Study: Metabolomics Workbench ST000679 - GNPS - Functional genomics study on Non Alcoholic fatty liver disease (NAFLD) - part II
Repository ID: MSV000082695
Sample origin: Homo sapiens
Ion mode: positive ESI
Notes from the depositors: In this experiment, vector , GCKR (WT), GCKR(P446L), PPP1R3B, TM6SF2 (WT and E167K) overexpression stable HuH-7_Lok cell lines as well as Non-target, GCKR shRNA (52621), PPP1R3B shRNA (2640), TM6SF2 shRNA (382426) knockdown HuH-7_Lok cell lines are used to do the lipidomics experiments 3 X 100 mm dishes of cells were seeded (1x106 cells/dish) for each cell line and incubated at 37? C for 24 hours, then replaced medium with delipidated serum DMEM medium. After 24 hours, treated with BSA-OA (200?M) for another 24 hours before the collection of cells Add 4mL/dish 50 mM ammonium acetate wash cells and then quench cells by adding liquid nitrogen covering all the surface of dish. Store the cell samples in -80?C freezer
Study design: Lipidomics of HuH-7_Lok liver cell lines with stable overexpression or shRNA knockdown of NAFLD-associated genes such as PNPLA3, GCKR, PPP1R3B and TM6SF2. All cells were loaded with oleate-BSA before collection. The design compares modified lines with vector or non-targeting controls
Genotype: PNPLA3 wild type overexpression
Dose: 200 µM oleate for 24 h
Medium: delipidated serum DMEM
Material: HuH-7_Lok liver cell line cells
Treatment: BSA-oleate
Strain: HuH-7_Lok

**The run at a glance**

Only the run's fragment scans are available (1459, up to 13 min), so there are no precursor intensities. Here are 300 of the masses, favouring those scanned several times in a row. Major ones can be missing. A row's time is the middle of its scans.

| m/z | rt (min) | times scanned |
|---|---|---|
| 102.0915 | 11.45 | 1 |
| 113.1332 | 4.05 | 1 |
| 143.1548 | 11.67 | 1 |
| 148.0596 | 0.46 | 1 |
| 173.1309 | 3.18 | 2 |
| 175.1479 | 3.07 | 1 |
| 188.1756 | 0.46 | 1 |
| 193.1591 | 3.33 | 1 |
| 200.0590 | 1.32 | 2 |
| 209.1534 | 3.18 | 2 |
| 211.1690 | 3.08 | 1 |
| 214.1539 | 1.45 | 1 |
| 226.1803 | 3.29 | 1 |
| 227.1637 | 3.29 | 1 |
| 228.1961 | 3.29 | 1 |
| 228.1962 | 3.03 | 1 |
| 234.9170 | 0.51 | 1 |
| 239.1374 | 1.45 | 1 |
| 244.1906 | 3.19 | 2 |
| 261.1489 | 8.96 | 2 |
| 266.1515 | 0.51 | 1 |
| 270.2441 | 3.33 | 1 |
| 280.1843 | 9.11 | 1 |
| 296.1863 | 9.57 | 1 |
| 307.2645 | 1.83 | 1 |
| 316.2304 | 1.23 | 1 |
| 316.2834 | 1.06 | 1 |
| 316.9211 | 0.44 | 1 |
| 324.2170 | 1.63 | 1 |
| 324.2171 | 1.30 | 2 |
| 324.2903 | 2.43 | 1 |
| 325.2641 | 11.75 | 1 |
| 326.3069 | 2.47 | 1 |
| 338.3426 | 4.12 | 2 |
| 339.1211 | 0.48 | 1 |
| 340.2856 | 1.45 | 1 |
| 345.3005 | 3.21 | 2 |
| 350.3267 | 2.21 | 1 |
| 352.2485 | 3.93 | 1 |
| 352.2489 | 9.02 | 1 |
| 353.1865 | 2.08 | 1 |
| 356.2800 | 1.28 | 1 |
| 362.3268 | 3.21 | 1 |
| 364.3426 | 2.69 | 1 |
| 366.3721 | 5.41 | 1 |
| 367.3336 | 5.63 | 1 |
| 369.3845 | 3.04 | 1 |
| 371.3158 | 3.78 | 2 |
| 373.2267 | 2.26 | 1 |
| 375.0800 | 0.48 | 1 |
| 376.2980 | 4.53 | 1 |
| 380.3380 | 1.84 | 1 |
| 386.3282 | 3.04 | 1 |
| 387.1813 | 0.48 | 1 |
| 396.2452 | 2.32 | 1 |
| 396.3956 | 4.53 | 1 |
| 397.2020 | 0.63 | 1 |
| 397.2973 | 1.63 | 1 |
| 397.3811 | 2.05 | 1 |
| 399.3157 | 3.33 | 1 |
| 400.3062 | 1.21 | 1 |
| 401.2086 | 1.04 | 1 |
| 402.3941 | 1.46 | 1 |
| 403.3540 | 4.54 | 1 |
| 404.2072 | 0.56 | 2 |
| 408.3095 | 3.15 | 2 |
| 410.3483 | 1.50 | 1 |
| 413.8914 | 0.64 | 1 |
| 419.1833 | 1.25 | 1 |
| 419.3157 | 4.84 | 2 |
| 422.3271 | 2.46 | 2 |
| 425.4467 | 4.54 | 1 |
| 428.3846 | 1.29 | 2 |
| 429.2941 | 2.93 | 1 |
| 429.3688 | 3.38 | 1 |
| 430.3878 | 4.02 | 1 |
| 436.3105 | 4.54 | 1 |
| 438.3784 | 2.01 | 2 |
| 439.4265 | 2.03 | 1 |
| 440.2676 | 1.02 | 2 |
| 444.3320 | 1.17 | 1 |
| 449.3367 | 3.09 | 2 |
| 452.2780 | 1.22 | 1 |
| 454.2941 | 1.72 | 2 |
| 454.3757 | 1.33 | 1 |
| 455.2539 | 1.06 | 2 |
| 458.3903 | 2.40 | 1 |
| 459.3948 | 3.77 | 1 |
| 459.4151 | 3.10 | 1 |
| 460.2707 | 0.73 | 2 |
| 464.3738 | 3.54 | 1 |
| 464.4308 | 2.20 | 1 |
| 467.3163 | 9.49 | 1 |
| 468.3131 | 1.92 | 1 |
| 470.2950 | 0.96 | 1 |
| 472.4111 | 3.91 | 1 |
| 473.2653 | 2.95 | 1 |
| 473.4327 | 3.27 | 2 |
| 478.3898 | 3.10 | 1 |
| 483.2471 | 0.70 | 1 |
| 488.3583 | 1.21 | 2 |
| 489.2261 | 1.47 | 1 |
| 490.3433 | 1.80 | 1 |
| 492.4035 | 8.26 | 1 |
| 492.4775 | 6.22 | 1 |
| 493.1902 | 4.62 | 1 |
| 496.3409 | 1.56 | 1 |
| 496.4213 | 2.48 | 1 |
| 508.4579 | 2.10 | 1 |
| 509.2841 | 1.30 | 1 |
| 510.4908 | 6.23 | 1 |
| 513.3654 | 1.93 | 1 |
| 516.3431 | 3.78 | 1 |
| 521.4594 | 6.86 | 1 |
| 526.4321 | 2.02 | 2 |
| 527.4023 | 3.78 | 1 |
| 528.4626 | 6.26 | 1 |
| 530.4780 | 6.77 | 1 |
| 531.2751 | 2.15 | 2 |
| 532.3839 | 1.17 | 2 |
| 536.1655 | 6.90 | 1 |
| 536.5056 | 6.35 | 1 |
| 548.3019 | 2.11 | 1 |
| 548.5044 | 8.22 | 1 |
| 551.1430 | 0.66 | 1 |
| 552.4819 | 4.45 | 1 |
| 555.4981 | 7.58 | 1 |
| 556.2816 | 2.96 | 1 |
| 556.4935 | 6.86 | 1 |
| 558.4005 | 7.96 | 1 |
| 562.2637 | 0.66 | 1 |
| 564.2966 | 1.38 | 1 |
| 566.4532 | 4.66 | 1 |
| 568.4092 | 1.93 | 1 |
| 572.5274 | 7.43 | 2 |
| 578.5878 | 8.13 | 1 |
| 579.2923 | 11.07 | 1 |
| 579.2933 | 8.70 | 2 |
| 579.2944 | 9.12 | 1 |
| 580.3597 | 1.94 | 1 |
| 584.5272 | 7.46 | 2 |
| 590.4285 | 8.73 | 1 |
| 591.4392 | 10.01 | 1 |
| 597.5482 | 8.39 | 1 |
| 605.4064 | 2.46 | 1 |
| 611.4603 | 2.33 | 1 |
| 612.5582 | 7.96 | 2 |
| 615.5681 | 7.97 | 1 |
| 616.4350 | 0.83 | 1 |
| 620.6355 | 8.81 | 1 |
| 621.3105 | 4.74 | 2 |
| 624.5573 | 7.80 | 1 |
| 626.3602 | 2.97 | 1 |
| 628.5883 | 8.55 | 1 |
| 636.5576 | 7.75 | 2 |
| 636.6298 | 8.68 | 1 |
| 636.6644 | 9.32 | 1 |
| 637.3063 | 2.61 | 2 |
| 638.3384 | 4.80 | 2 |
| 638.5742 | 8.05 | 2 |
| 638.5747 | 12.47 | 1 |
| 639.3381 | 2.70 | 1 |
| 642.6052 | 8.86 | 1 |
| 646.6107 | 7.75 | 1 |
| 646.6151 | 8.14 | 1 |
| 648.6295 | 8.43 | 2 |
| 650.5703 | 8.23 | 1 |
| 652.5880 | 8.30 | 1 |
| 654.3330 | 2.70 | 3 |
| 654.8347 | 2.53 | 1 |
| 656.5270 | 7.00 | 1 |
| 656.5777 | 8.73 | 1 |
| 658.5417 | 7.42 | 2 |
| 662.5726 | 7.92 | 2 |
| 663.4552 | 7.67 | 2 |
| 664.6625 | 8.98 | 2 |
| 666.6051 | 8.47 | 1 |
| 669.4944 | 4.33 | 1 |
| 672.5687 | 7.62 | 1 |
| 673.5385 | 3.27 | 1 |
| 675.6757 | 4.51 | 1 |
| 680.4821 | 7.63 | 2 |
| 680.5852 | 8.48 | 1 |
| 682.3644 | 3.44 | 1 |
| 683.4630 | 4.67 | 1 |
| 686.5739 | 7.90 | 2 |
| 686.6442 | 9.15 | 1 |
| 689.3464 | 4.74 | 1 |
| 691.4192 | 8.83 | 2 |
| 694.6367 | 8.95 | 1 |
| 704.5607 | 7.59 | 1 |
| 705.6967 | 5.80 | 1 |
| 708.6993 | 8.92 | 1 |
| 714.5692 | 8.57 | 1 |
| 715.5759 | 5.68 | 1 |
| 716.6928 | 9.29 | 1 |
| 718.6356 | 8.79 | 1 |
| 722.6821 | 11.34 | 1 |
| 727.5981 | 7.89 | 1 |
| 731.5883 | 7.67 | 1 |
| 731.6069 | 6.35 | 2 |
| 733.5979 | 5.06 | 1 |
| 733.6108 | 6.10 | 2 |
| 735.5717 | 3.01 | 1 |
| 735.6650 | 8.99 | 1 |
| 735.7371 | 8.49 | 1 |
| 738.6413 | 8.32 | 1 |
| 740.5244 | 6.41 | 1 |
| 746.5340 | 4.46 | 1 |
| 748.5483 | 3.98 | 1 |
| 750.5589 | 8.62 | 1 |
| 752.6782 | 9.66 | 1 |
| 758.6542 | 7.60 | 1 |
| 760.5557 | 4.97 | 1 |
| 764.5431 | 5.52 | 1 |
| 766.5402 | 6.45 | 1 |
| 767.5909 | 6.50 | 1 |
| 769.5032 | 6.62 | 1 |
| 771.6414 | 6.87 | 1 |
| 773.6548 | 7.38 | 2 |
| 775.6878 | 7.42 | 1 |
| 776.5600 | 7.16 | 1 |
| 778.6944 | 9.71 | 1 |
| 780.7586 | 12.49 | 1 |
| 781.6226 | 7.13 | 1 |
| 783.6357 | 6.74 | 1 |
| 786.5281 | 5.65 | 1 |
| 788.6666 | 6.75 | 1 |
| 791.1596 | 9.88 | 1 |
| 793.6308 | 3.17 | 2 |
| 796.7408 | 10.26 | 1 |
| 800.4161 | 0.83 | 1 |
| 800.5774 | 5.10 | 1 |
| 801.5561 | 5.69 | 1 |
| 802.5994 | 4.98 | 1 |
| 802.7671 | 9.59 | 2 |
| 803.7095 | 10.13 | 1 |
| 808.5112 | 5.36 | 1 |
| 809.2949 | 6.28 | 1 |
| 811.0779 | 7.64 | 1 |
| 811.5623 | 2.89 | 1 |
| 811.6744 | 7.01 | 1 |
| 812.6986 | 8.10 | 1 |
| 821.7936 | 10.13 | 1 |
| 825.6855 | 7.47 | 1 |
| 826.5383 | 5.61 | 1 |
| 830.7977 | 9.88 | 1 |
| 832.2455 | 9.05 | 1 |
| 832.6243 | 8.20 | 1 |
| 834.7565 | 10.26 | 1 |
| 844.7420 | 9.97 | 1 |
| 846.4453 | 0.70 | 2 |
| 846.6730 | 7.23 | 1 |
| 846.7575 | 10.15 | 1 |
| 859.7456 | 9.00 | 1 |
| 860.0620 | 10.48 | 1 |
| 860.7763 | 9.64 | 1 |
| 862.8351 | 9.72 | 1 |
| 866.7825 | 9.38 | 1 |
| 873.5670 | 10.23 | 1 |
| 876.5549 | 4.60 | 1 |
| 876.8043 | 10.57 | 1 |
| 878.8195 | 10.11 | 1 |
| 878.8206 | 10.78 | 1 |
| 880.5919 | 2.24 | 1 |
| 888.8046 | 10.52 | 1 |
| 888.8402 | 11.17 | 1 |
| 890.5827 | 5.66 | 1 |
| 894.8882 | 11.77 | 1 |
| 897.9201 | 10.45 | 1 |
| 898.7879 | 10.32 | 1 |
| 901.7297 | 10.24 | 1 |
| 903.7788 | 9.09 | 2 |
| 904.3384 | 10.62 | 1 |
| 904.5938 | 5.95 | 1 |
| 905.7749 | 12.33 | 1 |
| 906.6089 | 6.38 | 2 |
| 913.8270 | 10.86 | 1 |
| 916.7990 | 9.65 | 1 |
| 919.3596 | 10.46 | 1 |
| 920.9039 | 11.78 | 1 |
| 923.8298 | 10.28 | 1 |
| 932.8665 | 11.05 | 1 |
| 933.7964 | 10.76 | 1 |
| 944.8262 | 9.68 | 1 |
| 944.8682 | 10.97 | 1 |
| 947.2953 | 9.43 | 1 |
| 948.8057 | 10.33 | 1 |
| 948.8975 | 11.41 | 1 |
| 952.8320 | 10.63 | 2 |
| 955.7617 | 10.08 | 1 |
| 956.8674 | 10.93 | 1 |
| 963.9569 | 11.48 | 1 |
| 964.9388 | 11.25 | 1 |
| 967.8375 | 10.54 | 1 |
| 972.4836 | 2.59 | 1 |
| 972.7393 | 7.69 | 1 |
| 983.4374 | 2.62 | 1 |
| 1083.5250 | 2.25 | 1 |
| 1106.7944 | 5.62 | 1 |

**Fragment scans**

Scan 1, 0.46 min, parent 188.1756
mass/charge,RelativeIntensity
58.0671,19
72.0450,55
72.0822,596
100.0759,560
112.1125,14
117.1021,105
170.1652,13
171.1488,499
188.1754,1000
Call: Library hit: N1-Acetylspermidine; C9H21N3O; [M+H]+; CC(=O)NCCCNCCCCN.
Peaks: 188.1754 C9H22N3O+ (precursor) | 171.1488 C9H19N2O+ loss of NH3 | 170.1652 C9H20N3+ loss of H2O | 117.1021 C5H13N2O+ (*NCCCNC(C)=O) | 112.1125 C7H14N+ loss of C2H8N2O | 100.0759 C5H10NO+ (*CCCNC(C)=O) | 72.0450 C3H6NO+

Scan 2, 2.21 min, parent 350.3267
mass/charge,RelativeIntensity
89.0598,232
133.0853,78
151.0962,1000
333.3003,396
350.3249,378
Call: [M+NH4]+ of C19H40O4; a weak lead is 2-[2-(2-tridecoxyethoxy)ethoxy]ethanol, CCCCCCCCCCCCCOCCOCCOCCO or something close to it. Class: Organooxygen compounds.
Peaks: 350.3249 C19H44NO4+ (precursor) | 333.3003 C19H41O4+ loss of NH3 | 151.0962 C6H15O4+

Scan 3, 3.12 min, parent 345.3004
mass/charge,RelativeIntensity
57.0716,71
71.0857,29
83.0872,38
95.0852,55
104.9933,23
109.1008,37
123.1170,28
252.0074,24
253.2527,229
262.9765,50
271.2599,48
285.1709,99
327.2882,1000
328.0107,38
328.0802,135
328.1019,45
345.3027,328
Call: Tentatively the lipid MG 17:0 (C20H40O4, [M+H]+). This scan alone may not settle the call.
Peaks: 345.3027 C20H41O4+ (precursor) | 327.2882 C20H39O3+ loss of H2O | 253.2527 C17H33O+ loss of C3H8O3 | 95.0852 C7H11+

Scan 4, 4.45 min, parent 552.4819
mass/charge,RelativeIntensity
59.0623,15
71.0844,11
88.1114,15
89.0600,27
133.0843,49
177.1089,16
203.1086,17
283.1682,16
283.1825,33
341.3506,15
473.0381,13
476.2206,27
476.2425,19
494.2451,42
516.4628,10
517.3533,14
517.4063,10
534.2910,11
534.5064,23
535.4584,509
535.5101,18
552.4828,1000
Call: [M+NH4]+ of C30H62O7; a weak lead is CCCCCCCCCCCCCCCCCCOCCOCCOCCOCCOCCOCCO or something close to it. This scan alone may not settle the call.
Peaks: 552.4828 C30H66NO7+ (precursor) | 535.4584 C30H63O7+ loss of NH3

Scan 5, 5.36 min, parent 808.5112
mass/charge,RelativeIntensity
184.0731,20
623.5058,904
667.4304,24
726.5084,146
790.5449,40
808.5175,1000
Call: Fragments are those of a phosphatidylserine. Mass fits PS 38:6, C44H74NO10P, as [M+H]+.
Peaks: 808.5175 C44H75NO10P+ (precursor) | 726.5084 C40H73NO8P+ loss of C4H2O2 | 623.5058 C41H67O4+

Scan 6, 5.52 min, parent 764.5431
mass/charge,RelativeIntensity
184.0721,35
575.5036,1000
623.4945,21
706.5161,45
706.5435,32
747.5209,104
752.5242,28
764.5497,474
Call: Fragments are those of a phosphatidylglycerol (or its isomer BMP). Mass fits PG 34:2, C40H75O10P, as [M+NH4]+.
Peaks: 764.5497 C40H79NO10P+ (precursor) | 747.5209 C40H76O10P+ loss of NH3 | 575.5036 C37H67O4+

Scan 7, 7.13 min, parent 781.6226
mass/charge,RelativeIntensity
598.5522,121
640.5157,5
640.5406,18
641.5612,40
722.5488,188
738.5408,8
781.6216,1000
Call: Probably SM 38:1;O2, C43H87N2O6P, as [M+Na]+. Another ion of the same compound would help confirm this.
Peaks: 781.6216 C43H87N2NaO6P+ (precursor) | 722.5488 C40H78NNaO6P+ loss of C3H9N | 598.5522 C38H73NNaO2+

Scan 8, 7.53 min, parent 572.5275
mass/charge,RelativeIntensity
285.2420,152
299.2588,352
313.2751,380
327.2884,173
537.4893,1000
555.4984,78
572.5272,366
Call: Lipid: DG 31:0 (C34H66O5, [M+NH4]+).
Peaks: 572.5272 C34H70NO5+ (precursor) | 555.4984 C34H67O5+ loss of NH3 | 537.4893 C34H65O4+ loss of H2O + NH3 | 327.2884 C20H39O3+ | 313.2751 C19H37O3+ | 299.2588 C18H35O3+ | 285.2420 C17H33O3+

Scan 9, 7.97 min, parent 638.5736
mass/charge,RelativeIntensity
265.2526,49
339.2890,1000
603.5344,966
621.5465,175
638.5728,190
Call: Level 3: DG 18:1_18:1 | C39H72O5 | [M+NH4]+. Chain lengths come from the fragments; sn-positions and double-bond positions are open.
Peaks: 638.5728 C39H76NO5+ (precursor) | 621.5465 C39H73O5+ loss of NH3 | 603.5344 C39H71O4+ loss of H2O + NH3 | 339.2890 C21H39O3+ | 265.2526 C18H33O+

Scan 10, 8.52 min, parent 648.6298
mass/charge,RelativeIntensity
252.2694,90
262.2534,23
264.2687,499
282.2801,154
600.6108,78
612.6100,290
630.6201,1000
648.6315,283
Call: Lipid: Cer 18:1;O2/24:1 (C42H81NO3, [M+H]+).
Peaks: 648.6315 C42H82NO3+ (precursor) | 630.6201 C42H80NO2+ loss of H2O | 612.6100 C42H78NO+ loss of 2 H2O | 600.6108 C41H78NO+ loss of CH4O2 | 282.2801 C18H36NO+ | 264.2687 C18H34N+ | 252.2694 C17H34N+

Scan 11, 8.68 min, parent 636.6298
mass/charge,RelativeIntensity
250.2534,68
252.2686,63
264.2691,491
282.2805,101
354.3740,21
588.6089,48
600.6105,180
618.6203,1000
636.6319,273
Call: The fragments point to ceramide: Cer 18:1;O2/23:0, C41H81NO3, [M+H]+.
Peaks: 636.6319 C41H82NO3+ (precursor) | 618.6203 C41H80NO2+ loss of H2O | 600.6105 C41H78NO+ loss of 2 H2O | 588.6089 C40H78NO+ loss of CH4O2 | 282.2805 C18H36NO+ | 264.2691 C18H34N+ | 252.2686 C17H34N+ | 250.2534 C17H32N+

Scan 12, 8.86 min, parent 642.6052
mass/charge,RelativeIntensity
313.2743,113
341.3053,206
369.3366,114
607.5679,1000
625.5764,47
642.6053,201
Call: Fragments are those of a diacylglycerol. Mass fits DG 36:0, C39H76O5, as [M+NH4]+.
Peaks: 642.6053 C39H80NO5+ (precursor) | 625.5764 C39H77O5+ loss of NH3 | 607.5679 C39H75O4+ loss of H2O + NH3 | 369.3366 C23H45O3+ | 341.3053 C21H41O3+ | 313.2743 C19H37O3+

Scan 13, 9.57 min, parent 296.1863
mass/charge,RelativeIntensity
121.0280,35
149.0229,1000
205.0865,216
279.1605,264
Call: [M+NH4]+ of C16H22O4; probably Dibutyl phthalate, CCCCOC(=O)c1ccccc1C(=O)OCCCC or a near isomer. This scan alone may not settle the call.
Peaks: 279.1605 C16H23O4+ loss of NH3 | 149.0229 C8H5O3+

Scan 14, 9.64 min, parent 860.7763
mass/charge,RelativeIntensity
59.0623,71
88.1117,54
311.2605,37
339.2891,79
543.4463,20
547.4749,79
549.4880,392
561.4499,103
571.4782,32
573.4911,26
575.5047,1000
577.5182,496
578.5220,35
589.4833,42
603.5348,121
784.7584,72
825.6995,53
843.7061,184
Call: Level 3: TG 51:3 | C54H98O6 | [M+NH4]+.
Peaks: 784.7584 C52H98NO3+ loss of C2H4O3 | 603.5348 C39H71O4+ | 589.4833 C37H65O5+ | 577.5182 C37H69O4+ | 575.5047 C37H67O4+ | 561.4499 C35H61O5+ | 549.4880 C35H65O4+ | 547.4749 C35H63O4+ | 339.2891 C21H39O3+ | 88.1117 C5H14N+

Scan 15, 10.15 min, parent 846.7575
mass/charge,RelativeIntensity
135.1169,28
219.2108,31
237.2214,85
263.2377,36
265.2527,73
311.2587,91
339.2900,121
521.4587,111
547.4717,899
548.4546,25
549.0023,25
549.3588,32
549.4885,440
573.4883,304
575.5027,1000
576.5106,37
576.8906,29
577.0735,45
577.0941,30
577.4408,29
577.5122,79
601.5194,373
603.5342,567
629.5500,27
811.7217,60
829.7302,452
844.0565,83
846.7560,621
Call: Level 3: TG 50:3 | C53H96O6 | [M+NH4]+.
Peaks: 846.7560 C53H100NO6+ (precursor) | 829.7302 C53H97O6+ loss of NH3 | 811.7217 C53H95O5+ loss of H2O + NH3 | 603.5342 C39H71O4+ | 601.5194 C39H69O4+ | 575.5027 C37H67O4+ | 573.4883 C37H65O4+ | 549.4885 C35H65O4+ | 547.4717 C35H63O4+ | 521.4587 C33H61O4+ | 339.2900 C21H39O3+ | 311.2587 C19H35O3+ | 265.2527 C18H33O+ | 237.2214 C16H29O+

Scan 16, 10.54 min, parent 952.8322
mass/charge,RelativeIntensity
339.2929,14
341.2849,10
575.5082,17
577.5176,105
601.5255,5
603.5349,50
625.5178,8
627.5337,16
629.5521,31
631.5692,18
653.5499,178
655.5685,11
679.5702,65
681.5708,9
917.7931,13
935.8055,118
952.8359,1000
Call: [M+NH4]+ of TG 58:6, C61H106O6 (rule-based lipid annotation).
Peaks: 952.8359 C61H110NO6+ (precursor) | 935.8055 C61H107O6+ loss of NH3 | 917.7931 C61H105O5+ loss of H2O + NH3 | 679.5702 C45H75O4+ | 655.5685 C43H75O4+ | 653.5499 C43H73O4+ | 629.5521 C41H73O4+ | 627.5337 C41H71O4+ | 625.5178 C41H69O4+ | 603.5349 C39H71O4+ | 577.5176 C37H69O4+ | 341.2849 C24H37O+

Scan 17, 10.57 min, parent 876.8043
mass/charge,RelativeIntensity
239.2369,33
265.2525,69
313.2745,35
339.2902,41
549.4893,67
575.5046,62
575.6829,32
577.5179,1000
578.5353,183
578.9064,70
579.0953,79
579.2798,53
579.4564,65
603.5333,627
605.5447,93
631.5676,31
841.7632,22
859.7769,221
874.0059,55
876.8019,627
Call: Level 3: TG 52:2 | C55H102O6 | [M+NH4]+.
Peaks: 876.8019 C55H106NO6+ (precursor) | 859.7769 C55H103O6+ loss of NH3 | 603.5333 C39H71O4+ | 577.5179 C37H69O4+ | 575.5046 C37H67O4+ | 549.4893 C35H65O4+ | 339.2902 C21H39O3+ | 265.2525 C18H33O+

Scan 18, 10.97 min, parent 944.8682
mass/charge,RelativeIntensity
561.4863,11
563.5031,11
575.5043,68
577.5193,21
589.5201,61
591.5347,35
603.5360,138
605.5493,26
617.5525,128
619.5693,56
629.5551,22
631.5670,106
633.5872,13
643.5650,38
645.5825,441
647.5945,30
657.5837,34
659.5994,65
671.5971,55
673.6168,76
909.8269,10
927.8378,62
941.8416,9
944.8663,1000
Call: triacylglycerol; TG 57:3; C60H110O6; [M+NH4]+.
Peaks: 944.8663 C60H114NO6+ (precursor) | 927.8378 C60H111O6+ loss of NH3 | 673.6168 C44H81O4+ | 671.5971 C44H79O4+ | 659.5994 C43H79O4+ | 657.5837 C43H77O4+ | 647.5945 C42H79O4+ | 645.5825 C42H77O4+ | 643.5650 C42H75O4+ | 631.5670 C41H75O4+ | 619.5693 C40H75O4+ | 617.5525 C40H73O4+ | 605.5493 C39H73O4+ | 603.5360 C39H71O4+ | 591.5347 C38H71O4+ | 589.5201 C38H69O4+ | 577.5193 C37H69O4+ | 575.5043 C37H67O4+

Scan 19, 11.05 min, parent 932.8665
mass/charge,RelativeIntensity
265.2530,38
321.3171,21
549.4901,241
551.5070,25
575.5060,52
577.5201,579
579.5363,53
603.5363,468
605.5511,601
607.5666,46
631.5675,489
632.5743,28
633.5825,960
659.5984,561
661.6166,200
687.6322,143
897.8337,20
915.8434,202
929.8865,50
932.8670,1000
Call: [M+NH4]+ of TG 56:2, C59H110O6 (rule-based lipid annotation). Only the total of carbons and double bonds is known.
Peaks: 932.8670 C59H114NO6+ (precursor) | 915.8434 C59H111O6+ loss of NH3 | 687.6322 C45H83O4+ | 661.6166 C43H81O4+ | 659.5984 C43H79O4+ | 633.5825 C41H77O4+ | 631.5675 C41H75O4+ | 607.5666 C39H75O4+ | 605.5511 C39H73O4+ | 603.5363 C39H71O4+ | 579.5363 C37H71O4+ | 577.5201 C37H69O4+ | 575.5060 C37H67O4+ | 549.4901 C35H65O4+

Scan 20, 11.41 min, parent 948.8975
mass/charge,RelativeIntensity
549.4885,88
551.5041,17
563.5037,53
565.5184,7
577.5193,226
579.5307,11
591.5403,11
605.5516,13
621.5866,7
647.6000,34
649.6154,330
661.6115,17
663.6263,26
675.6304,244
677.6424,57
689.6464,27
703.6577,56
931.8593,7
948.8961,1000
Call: Lipid: TG 57:1 (C60H114O6, [M+NH4]+).
Peaks: 948.8961 C60H118NO6+ (precursor) | 703.6577 C46H87O4+ | 689.6464 C45H85O4+ | 677.6424 C44H85O4+ | 675.6304 C44H83O4+ | 663.6263 C43H83O4+ | 661.6115 C43H81O4+ | 649.6154 C42H81O4+ | 647.6000 C42H79O4+ | 577.5193 C37H69O4+ | 563.5037 C36H67O4+ | 551.5041 C35H67O4+ | 549.4885 C35H65O4+

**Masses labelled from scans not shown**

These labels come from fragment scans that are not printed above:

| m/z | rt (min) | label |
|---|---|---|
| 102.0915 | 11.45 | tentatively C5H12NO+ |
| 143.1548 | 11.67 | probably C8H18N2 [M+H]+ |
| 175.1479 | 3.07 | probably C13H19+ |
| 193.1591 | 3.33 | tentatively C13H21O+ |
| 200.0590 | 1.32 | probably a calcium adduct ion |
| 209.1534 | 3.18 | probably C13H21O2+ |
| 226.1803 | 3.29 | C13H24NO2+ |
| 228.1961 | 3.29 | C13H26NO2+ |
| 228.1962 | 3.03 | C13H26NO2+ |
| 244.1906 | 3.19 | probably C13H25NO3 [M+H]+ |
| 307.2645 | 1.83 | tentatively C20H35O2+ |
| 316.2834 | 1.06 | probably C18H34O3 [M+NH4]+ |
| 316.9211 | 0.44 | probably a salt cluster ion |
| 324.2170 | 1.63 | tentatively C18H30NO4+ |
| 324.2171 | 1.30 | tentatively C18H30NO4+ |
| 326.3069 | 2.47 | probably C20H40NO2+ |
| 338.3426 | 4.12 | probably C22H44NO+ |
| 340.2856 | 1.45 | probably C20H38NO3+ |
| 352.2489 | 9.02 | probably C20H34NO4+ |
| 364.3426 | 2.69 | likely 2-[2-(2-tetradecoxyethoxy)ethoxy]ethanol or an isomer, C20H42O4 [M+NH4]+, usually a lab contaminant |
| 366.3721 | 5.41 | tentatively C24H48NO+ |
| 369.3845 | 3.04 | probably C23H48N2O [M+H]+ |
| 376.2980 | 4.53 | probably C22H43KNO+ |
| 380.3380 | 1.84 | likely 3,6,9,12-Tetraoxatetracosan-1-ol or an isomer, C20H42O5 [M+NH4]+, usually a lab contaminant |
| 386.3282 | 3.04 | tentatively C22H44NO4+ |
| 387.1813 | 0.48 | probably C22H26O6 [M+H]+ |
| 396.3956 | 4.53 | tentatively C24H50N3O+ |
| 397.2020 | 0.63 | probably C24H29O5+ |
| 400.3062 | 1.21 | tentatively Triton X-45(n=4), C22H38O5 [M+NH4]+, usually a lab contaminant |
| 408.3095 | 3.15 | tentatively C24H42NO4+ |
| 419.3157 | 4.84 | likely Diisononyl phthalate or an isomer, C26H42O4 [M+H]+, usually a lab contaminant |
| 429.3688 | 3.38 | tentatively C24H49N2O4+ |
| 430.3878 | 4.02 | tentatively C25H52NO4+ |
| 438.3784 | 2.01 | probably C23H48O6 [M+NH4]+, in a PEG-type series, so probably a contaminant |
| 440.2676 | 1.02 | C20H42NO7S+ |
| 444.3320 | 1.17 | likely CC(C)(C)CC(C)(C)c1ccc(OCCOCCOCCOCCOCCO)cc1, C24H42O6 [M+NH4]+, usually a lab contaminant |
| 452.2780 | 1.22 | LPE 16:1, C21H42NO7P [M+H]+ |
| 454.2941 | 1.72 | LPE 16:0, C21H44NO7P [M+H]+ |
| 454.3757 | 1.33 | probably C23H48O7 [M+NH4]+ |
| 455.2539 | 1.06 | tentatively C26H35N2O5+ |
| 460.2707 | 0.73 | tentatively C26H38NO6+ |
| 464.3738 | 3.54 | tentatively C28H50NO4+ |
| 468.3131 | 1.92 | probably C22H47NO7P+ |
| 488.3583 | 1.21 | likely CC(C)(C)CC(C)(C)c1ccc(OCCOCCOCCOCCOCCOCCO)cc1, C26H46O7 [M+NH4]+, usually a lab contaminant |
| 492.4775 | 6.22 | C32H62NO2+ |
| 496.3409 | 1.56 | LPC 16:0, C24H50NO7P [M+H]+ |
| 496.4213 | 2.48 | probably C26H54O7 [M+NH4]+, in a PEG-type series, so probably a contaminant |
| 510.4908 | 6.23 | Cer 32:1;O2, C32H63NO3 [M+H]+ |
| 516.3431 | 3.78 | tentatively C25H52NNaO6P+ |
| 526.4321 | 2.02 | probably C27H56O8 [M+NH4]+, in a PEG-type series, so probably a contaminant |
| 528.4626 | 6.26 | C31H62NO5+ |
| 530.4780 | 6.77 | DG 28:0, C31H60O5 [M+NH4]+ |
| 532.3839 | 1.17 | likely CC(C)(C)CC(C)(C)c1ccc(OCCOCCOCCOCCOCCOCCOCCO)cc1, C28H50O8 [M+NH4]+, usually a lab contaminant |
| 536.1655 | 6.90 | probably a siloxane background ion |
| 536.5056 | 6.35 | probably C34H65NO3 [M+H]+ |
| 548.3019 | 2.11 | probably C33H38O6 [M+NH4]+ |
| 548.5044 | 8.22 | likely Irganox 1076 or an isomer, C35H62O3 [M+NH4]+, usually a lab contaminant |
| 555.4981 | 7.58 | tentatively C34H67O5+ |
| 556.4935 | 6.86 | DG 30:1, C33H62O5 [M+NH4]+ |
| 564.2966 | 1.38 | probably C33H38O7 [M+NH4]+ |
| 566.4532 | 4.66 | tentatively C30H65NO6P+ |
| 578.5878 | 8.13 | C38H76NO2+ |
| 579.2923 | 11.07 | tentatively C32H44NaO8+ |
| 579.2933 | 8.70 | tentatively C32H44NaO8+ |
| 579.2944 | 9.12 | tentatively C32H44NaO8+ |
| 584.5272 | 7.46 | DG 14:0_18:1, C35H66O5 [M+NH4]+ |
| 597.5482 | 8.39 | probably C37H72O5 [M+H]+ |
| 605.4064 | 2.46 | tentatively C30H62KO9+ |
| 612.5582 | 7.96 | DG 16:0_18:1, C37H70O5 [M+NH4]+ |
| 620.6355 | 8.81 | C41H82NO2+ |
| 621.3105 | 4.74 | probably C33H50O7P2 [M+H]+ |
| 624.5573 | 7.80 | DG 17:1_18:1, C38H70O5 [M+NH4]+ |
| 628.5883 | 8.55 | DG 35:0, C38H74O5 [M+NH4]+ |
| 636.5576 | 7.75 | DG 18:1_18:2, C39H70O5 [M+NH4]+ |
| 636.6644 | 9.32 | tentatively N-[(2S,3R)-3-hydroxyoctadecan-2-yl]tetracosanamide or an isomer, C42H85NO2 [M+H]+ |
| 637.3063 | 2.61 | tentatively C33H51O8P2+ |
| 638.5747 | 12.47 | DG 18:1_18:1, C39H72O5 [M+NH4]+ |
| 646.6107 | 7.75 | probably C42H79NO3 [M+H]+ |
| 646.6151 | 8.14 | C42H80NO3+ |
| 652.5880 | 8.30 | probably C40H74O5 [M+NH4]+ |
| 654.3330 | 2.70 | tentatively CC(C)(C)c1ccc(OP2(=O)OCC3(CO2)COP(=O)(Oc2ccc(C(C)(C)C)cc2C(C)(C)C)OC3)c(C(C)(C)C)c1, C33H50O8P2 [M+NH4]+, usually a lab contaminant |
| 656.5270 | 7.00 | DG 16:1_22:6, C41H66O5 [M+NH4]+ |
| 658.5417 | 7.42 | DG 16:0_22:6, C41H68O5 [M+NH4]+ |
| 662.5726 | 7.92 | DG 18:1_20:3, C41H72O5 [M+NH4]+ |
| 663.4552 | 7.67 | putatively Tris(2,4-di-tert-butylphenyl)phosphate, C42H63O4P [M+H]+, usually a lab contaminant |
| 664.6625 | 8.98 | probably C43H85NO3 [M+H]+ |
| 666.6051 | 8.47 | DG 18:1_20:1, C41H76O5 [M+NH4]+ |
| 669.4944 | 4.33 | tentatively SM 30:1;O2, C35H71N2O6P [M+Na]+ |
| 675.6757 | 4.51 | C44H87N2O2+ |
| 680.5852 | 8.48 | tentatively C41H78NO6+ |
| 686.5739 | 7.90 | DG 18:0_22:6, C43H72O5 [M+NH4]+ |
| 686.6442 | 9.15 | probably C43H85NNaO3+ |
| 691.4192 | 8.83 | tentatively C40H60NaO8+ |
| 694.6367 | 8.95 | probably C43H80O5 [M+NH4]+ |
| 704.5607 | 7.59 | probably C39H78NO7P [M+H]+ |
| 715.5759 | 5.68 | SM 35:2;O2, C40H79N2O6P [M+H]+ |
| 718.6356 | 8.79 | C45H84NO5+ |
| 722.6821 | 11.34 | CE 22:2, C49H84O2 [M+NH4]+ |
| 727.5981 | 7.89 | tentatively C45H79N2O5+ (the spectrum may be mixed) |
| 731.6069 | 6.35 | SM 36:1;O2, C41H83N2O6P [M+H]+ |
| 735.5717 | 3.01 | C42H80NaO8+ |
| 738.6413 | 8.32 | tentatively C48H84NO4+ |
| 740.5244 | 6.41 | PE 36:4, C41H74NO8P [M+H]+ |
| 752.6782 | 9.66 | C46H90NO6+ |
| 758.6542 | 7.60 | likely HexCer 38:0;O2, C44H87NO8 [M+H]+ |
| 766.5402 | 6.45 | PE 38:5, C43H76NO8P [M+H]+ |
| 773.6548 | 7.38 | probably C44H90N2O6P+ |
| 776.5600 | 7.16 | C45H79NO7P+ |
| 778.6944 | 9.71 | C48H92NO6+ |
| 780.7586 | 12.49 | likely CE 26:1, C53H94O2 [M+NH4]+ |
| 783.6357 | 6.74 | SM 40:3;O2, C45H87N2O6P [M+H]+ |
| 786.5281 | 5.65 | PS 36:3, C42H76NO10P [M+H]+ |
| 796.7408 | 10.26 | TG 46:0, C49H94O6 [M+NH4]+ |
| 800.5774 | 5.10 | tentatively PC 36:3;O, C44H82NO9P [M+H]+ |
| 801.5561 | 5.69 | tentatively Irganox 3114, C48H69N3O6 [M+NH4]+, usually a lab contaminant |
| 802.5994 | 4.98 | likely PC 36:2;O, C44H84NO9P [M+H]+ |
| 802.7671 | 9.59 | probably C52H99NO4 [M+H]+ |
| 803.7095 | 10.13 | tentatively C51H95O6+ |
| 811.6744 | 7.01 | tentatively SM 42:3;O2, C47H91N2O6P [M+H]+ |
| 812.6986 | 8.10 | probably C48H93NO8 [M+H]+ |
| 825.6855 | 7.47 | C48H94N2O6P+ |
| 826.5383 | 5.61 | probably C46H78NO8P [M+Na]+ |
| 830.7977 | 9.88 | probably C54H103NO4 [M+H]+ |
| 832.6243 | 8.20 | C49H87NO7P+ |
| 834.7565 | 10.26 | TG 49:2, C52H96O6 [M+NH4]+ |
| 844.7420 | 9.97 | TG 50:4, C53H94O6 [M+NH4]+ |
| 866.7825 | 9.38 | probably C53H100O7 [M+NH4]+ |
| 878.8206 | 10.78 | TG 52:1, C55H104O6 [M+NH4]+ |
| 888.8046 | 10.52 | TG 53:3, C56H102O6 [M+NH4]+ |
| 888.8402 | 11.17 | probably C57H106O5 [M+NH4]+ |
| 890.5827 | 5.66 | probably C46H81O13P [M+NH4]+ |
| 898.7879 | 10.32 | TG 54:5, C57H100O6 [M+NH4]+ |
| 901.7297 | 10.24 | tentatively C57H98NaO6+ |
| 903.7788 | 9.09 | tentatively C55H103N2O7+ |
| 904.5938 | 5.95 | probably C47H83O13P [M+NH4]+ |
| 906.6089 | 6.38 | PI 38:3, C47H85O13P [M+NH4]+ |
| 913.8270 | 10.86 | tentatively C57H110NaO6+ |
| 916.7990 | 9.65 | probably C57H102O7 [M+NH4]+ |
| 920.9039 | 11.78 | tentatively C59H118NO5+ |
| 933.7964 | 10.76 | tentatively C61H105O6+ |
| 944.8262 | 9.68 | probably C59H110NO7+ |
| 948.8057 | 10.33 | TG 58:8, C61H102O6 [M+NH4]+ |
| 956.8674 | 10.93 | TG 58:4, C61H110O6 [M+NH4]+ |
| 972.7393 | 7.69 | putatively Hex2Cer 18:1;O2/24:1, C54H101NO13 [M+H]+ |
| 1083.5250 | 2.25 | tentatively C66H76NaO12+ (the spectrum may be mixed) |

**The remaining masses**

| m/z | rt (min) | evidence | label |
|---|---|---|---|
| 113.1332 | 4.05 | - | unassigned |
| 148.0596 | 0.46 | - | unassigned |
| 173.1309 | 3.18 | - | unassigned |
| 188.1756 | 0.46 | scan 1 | putatively N1-Acetylspermidine, C9H21N3O [M+H]+ |
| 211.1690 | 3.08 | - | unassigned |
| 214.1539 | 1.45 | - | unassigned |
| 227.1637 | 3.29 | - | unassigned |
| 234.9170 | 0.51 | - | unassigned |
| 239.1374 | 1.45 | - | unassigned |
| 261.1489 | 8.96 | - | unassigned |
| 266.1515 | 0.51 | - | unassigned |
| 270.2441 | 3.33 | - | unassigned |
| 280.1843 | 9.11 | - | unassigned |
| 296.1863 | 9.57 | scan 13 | likely Dibutyl phthalate or an isomer, C16H22O4 [M+NH4]+, usually a lab contaminant |
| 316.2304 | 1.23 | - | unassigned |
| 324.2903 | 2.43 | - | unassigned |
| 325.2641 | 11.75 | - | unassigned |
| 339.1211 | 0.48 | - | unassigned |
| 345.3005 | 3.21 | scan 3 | tentatively MG 17:0, C20H40O4 [M+H]+ |
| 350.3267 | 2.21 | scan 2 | tentatively 2-[2-(2-tridecoxyethoxy)ethoxy]ethanol or an isomer, C19H40O4 [M+NH4]+, usually a lab contaminant |
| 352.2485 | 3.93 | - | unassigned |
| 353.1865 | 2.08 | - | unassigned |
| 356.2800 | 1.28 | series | likely an ethoxylated polymer, in a series 44.026 Da apart in neutral mass |
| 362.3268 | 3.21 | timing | probably [M+NH4]+ of the molecule that gives 345.3005 (tentatively MG 17:0) |
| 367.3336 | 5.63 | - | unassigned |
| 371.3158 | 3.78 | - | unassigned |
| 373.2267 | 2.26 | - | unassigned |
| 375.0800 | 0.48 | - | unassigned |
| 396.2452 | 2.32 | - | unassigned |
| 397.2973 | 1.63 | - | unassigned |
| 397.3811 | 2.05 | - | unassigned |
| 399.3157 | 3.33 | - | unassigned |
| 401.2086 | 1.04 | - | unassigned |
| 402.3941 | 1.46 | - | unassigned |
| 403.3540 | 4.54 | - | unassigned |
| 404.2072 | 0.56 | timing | probably [M+NH4]+ of the molecule that gives 387.1813 (C22H26O6) |
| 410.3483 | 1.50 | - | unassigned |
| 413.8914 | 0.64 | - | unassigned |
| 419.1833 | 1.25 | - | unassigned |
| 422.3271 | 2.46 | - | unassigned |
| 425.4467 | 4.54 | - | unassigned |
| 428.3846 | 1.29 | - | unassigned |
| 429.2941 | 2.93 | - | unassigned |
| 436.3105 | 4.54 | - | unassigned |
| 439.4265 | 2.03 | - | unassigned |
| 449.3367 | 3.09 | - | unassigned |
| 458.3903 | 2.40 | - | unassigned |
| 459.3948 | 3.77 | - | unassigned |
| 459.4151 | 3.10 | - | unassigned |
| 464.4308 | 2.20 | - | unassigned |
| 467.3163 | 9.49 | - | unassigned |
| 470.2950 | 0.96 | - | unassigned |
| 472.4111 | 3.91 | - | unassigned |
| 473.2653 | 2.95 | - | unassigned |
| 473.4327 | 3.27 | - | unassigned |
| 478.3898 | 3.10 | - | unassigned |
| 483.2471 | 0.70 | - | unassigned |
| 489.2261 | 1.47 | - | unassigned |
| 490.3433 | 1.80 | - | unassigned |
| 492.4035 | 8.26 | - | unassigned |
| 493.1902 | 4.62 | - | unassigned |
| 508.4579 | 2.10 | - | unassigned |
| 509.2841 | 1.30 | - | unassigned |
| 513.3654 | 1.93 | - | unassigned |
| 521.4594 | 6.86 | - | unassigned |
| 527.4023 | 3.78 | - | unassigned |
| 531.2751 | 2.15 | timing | probably [M+H]+ of the molecule that gives 548.3019 (C33H38O6) |
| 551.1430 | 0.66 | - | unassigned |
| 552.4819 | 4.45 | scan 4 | tentatively CCCCCCCCCCCCCCCCCCOCCOCCOCCOCCOCCOCCO or an isomer, C30H62O7 [M+NH4]+, usually a lab contaminant |
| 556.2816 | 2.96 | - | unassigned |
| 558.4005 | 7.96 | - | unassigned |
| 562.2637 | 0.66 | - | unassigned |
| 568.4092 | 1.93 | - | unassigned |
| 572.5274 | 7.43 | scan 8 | DG 31:0, C34H66O5 [M+NH4]+ |
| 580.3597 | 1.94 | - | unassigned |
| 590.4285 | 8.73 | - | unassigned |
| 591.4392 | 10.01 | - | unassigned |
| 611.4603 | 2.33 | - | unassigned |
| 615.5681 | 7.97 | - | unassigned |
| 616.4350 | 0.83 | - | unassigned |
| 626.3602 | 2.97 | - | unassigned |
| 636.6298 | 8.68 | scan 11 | Cer 18:1;O2/23:0, C41H81NO3 [M+H]+ |
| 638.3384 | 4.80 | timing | probably [M+NH4]+ of the molecule that gives 621.3105 (C33H50O7P2) |
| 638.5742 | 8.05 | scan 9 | DG 18:1_18:1, C39H72O5 [M+NH4]+ |
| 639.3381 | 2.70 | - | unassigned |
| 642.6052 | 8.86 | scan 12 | DG 36:0, C39H76O5 [M+NH4]+ |
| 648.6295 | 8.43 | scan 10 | Cer 18:1;O2/24:1, C42H81NO3 [M+H]+ |
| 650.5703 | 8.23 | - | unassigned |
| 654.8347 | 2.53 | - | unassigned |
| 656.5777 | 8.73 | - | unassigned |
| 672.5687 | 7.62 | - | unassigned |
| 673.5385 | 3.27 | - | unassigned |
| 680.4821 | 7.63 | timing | probably [M+NH4]+ of the molecule that gives 663.4552 (putatively Tris(2,4-di-tert-butylphenyl)phosphate), usually a lab contaminant |
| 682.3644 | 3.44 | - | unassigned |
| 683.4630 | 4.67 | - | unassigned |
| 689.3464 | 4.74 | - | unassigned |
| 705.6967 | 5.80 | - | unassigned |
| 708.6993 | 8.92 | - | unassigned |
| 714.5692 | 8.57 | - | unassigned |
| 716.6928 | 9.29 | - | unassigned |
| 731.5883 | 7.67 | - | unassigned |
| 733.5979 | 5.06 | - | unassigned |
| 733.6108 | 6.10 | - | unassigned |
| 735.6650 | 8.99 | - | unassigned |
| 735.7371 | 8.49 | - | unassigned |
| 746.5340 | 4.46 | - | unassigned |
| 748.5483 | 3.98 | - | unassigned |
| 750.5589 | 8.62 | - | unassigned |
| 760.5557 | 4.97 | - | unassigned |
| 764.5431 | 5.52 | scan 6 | PG 34:2 or its isomer BMP, C40H75O10P [M+NH4]+ |
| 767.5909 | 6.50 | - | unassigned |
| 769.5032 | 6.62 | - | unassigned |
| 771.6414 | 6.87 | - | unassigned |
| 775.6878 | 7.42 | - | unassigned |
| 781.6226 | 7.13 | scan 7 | likely SM 38:1;O2, C43H87N2O6P [M+Na]+ |
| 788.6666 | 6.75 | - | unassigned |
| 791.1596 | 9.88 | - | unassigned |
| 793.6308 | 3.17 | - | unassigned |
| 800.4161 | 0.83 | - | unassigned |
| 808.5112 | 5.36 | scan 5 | PS 38:6, C44H74NO10P [M+H]+ |
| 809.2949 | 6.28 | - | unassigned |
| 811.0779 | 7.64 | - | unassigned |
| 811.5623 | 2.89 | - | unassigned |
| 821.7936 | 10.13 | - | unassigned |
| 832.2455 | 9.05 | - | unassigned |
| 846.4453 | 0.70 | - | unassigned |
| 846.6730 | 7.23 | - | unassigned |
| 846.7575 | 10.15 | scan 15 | TG 50:3, C53H96O6 [M+NH4]+ |
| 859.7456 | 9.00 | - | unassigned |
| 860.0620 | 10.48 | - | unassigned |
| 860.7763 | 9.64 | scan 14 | TG 51:3, C54H98O6 [M+NH4]+ |
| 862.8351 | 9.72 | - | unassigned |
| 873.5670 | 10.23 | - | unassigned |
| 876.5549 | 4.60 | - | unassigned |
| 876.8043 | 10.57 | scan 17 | TG 52:2, C55H102O6 [M+NH4]+ |
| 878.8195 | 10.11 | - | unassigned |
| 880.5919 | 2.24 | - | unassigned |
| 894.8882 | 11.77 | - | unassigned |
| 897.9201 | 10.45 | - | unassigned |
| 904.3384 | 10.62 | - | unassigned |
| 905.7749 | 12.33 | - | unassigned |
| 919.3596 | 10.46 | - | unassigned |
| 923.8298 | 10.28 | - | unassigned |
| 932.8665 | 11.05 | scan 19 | TG 56:2, C59H110O6 [M+NH4]+ |
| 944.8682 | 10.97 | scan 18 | TG 57:3, C60H110O6 [M+NH4]+ |
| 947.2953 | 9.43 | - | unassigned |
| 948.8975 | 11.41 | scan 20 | TG 57:1, C60H114O6 [M+NH4]+ |
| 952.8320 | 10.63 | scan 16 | TG 58:6, C61H106O6 [M+NH4]+ |
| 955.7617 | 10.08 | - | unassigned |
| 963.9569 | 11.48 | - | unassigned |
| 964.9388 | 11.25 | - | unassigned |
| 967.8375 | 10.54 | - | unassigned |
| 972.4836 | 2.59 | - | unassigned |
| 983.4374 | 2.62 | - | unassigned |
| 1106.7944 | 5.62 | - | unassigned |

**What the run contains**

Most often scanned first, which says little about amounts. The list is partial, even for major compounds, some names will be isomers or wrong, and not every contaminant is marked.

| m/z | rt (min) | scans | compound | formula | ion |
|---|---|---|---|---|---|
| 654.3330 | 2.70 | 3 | tentatively CC(C)(C)c1ccc(OP2(=O)OCC3(CO2)COP(=O)(Oc2ccc(C(C)(C)C)cc2C(C)(C)C)OC3)c(C(C)(C)C)c1, usually a lab contaminant | C33H50O8P2 | [M+NH4]+ |
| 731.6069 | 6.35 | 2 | SM 36:1;O2 | C41H83N2O6P | [M+H]+ |
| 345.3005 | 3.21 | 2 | tentatively MG 17:0 | C20H40O4 | [M+H]+ |
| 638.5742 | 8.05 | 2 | DG 18:1_18:1 | C39H72O5 | [M+NH4]+ |
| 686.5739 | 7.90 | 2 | DG 18:0_22:6 | C43H72O5 | [M+NH4]+ |
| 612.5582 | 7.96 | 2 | DG 16:0_18:1 | C37H70O5 | [M+NH4]+ |
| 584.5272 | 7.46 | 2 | DG 14:0_18:1 | C35H66O5 | [M+NH4]+ |
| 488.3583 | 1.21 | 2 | likely CC(C)(C)CC(C)(C)c1ccc(OCCOCCOCCOCCOCCOCCO)cc1, usually a lab contaminant | C26H46O7 | [M+NH4]+ |
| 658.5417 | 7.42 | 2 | DG 16:0_22:6 | C41H68O5 | [M+NH4]+ |
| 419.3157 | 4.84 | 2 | likely Diisononyl phthalate or an isomer, usually a lab contaminant | C26H42O4 | [M+H]+ |
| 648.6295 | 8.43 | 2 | Cer 18:1;O2/24:1 | C42H81NO3 | [M+H]+ |
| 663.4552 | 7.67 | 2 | putatively Tris(2,4-di-tert-butylphenyl)phosphate, usually a lab contaminant | C42H63O4P | [M+H]+ |
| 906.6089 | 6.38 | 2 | PI 38:3 | C47H85O13P | [M+NH4]+ |
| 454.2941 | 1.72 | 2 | LPE 16:0 | C21H44NO7P | [M+H]+ |
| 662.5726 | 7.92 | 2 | DG 18:1_20:3 | C41H72O5 | [M+NH4]+ |
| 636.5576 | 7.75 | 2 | DG 18:1_18:2 | C39H70O5 | [M+NH4]+ |
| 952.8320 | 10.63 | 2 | TG 58:6 | C61H106O6 | [M+NH4]+ |
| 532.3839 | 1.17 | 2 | likely CC(C)(C)CC(C)(C)c1ccc(OCCOCCOCCOCCOCCOCCOCCO)cc1, usually a lab contaminant | C28H50O8 | [M+NH4]+ |
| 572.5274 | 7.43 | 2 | DG 31:0 | C34H66O5 | [M+NH4]+ |
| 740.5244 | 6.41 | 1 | PE 36:4 | C41H74NO8P | [M+H]+ |
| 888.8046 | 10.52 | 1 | TG 53:3 | C56H102O6 | [M+NH4]+ |
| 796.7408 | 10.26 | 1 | TG 46:0 | C49H94O6 | [M+NH4]+ |
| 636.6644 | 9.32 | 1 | tentatively N-[(2S,3R)-3-hydroxyoctadecan-2-yl]tetracosanamide or an isomer | C42H85NO2 | [M+H]+ |
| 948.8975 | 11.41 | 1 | TG 57:1 | C60H114O6 | [M+NH4]+ |
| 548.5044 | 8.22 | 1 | likely Irganox 1076 or an isomer, usually a lab contaminant | C35H62O3 | [M+NH4]+ |
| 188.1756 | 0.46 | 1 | putatively N1-Acetylspermidine | C9H21N3O | [M+H]+ |
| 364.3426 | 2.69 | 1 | likely 2-[2-(2-tetradecoxyethoxy)ethoxy]ethanol or an isomer, usually a lab contaminant | C20H42O4 | [M+NH4]+ |
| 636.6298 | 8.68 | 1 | Cer 18:1;O2/23:0 | C41H81NO3 | [M+H]+ |
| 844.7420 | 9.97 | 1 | TG 50:4 | C53H94O6 | [M+NH4]+ |
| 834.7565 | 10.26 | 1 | TG 49:2 | C52H96O6 | [M+NH4]+ |
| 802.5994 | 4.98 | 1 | likely PC 36:2;O | C44H84NO9P | [M+H]+ |
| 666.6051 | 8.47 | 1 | DG 18:1_20:1 | C41H76O5 | [M+NH4]+ |
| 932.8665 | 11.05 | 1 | TG 56:2 | C59H110O6 | [M+NH4]+ |
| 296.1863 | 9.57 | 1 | likely Dibutyl phthalate or an isomer, usually a lab contaminant | C16H22O4 | [M+NH4]+ |
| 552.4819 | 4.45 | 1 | tentatively CCCCCCCCCCCCCCCCCCOCCOCCOCCOCCOCCOCCO or an isomer, usually a lab contaminant | C30H62O7 | [M+NH4]+ |
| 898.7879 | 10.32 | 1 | TG 54:5 | C57H100O6 | [M+NH4]+ |
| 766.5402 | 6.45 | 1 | PE 38:5 | C43H76NO8P | [M+H]+ |
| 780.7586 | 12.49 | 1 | likely CE 26:1 | C53H94O2 | [M+NH4]+ |
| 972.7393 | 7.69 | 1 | putatively Hex2Cer 18:1;O2/24:1 | C54H101NO13 | [M+H]+ |
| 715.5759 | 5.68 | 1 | SM 35:2;O2 | C40H79N2O6P | [M+H]+ |
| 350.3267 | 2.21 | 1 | tentatively 2-[2-(2-tridecoxyethoxy)ethoxy]ethanol or an isomer, usually a lab contaminant | C19H40O4 | [M+NH4]+ |
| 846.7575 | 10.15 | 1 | TG 50:3 | C53H96O6 | [M+NH4]+ |
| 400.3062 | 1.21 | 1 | tentatively Triton X-45(n=4), usually a lab contaminant | C22H38O5 | [M+NH4]+ |
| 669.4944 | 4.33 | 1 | tentatively SM 30:1;O2 | C35H71N2O6P | [M+Na]+ |
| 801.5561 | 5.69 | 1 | tentatively Irganox 3114, usually a lab contaminant | C48H69N3O6 | [M+NH4]+ |
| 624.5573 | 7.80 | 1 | DG 17:1_18:1 | C38H70O5 | [M+NH4]+ |
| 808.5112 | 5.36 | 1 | PS 38:6 | C44H74NO10P | [M+H]+ |
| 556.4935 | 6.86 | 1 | DG 30:1 | C33H62O5 | [M+NH4]+ |
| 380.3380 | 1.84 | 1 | likely 3,6,9,12-Tetraoxatetracosan-1-ol or an isomer, usually a lab contaminant | C20H42O5 | [M+NH4]+ |
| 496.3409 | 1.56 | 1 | LPC 16:0 | C24H50NO7P | [M+H]+ |
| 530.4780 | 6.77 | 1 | DG 28:0 | C31H60O5 | [M+NH4]+ |
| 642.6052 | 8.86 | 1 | DG 36:0 | C39H76O5 | [M+NH4]+ |
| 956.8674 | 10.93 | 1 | TG 58:4 | C61H110O6 | [M+NH4]+ |
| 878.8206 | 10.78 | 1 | TG 52:1 | C55H104O6 | [M+NH4]+ |
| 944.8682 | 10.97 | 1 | TG 57:3 | C60H110O6 | [M+NH4]+ |
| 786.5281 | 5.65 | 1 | PS 36:3 | C42H76NO10P | [M+H]+ |
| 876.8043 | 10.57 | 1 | TG 52:2 | C55H102O6 | [M+NH4]+ |
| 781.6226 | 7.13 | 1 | likely SM 38:1;O2 | C43H87N2O6P | [M+Na]+ |
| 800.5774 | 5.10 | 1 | tentatively PC 36:3;O | C44H82NO9P | [M+H]+ |
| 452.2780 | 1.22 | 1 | LPE 16:1 | C21H42NO7P | [M+H]+ |
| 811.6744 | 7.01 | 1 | tentatively SM 42:3;O2 | C47H91N2O6P | [M+H]+ |
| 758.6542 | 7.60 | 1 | likely HexCer 38:0;O2 | C44H87NO8 | [M+H]+ |
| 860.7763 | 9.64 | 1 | TG 51:3 | C54H98O6 | [M+NH4]+ |
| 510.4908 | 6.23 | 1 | Cer 32:1;O2 | C32H63NO3 | [M+H]+ |
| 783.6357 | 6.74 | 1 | SM 40:3;O2 | C45H87N2O6P | [M+H]+ |
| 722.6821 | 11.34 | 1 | CE 22:2 | C49H84O2 | [M+NH4]+ |
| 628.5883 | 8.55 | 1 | DG 35:0 | C38H74O5 | [M+NH4]+ |
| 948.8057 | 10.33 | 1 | TG 58:8 | C61H102O6 | [M+NH4]+ |
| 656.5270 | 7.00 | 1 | DG 16:1_22:6 | C41H66O5 | [M+NH4]+ |
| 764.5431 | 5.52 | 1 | PG 34:2 or its isomer BMP | C40H75O10P | [M+NH4]+ |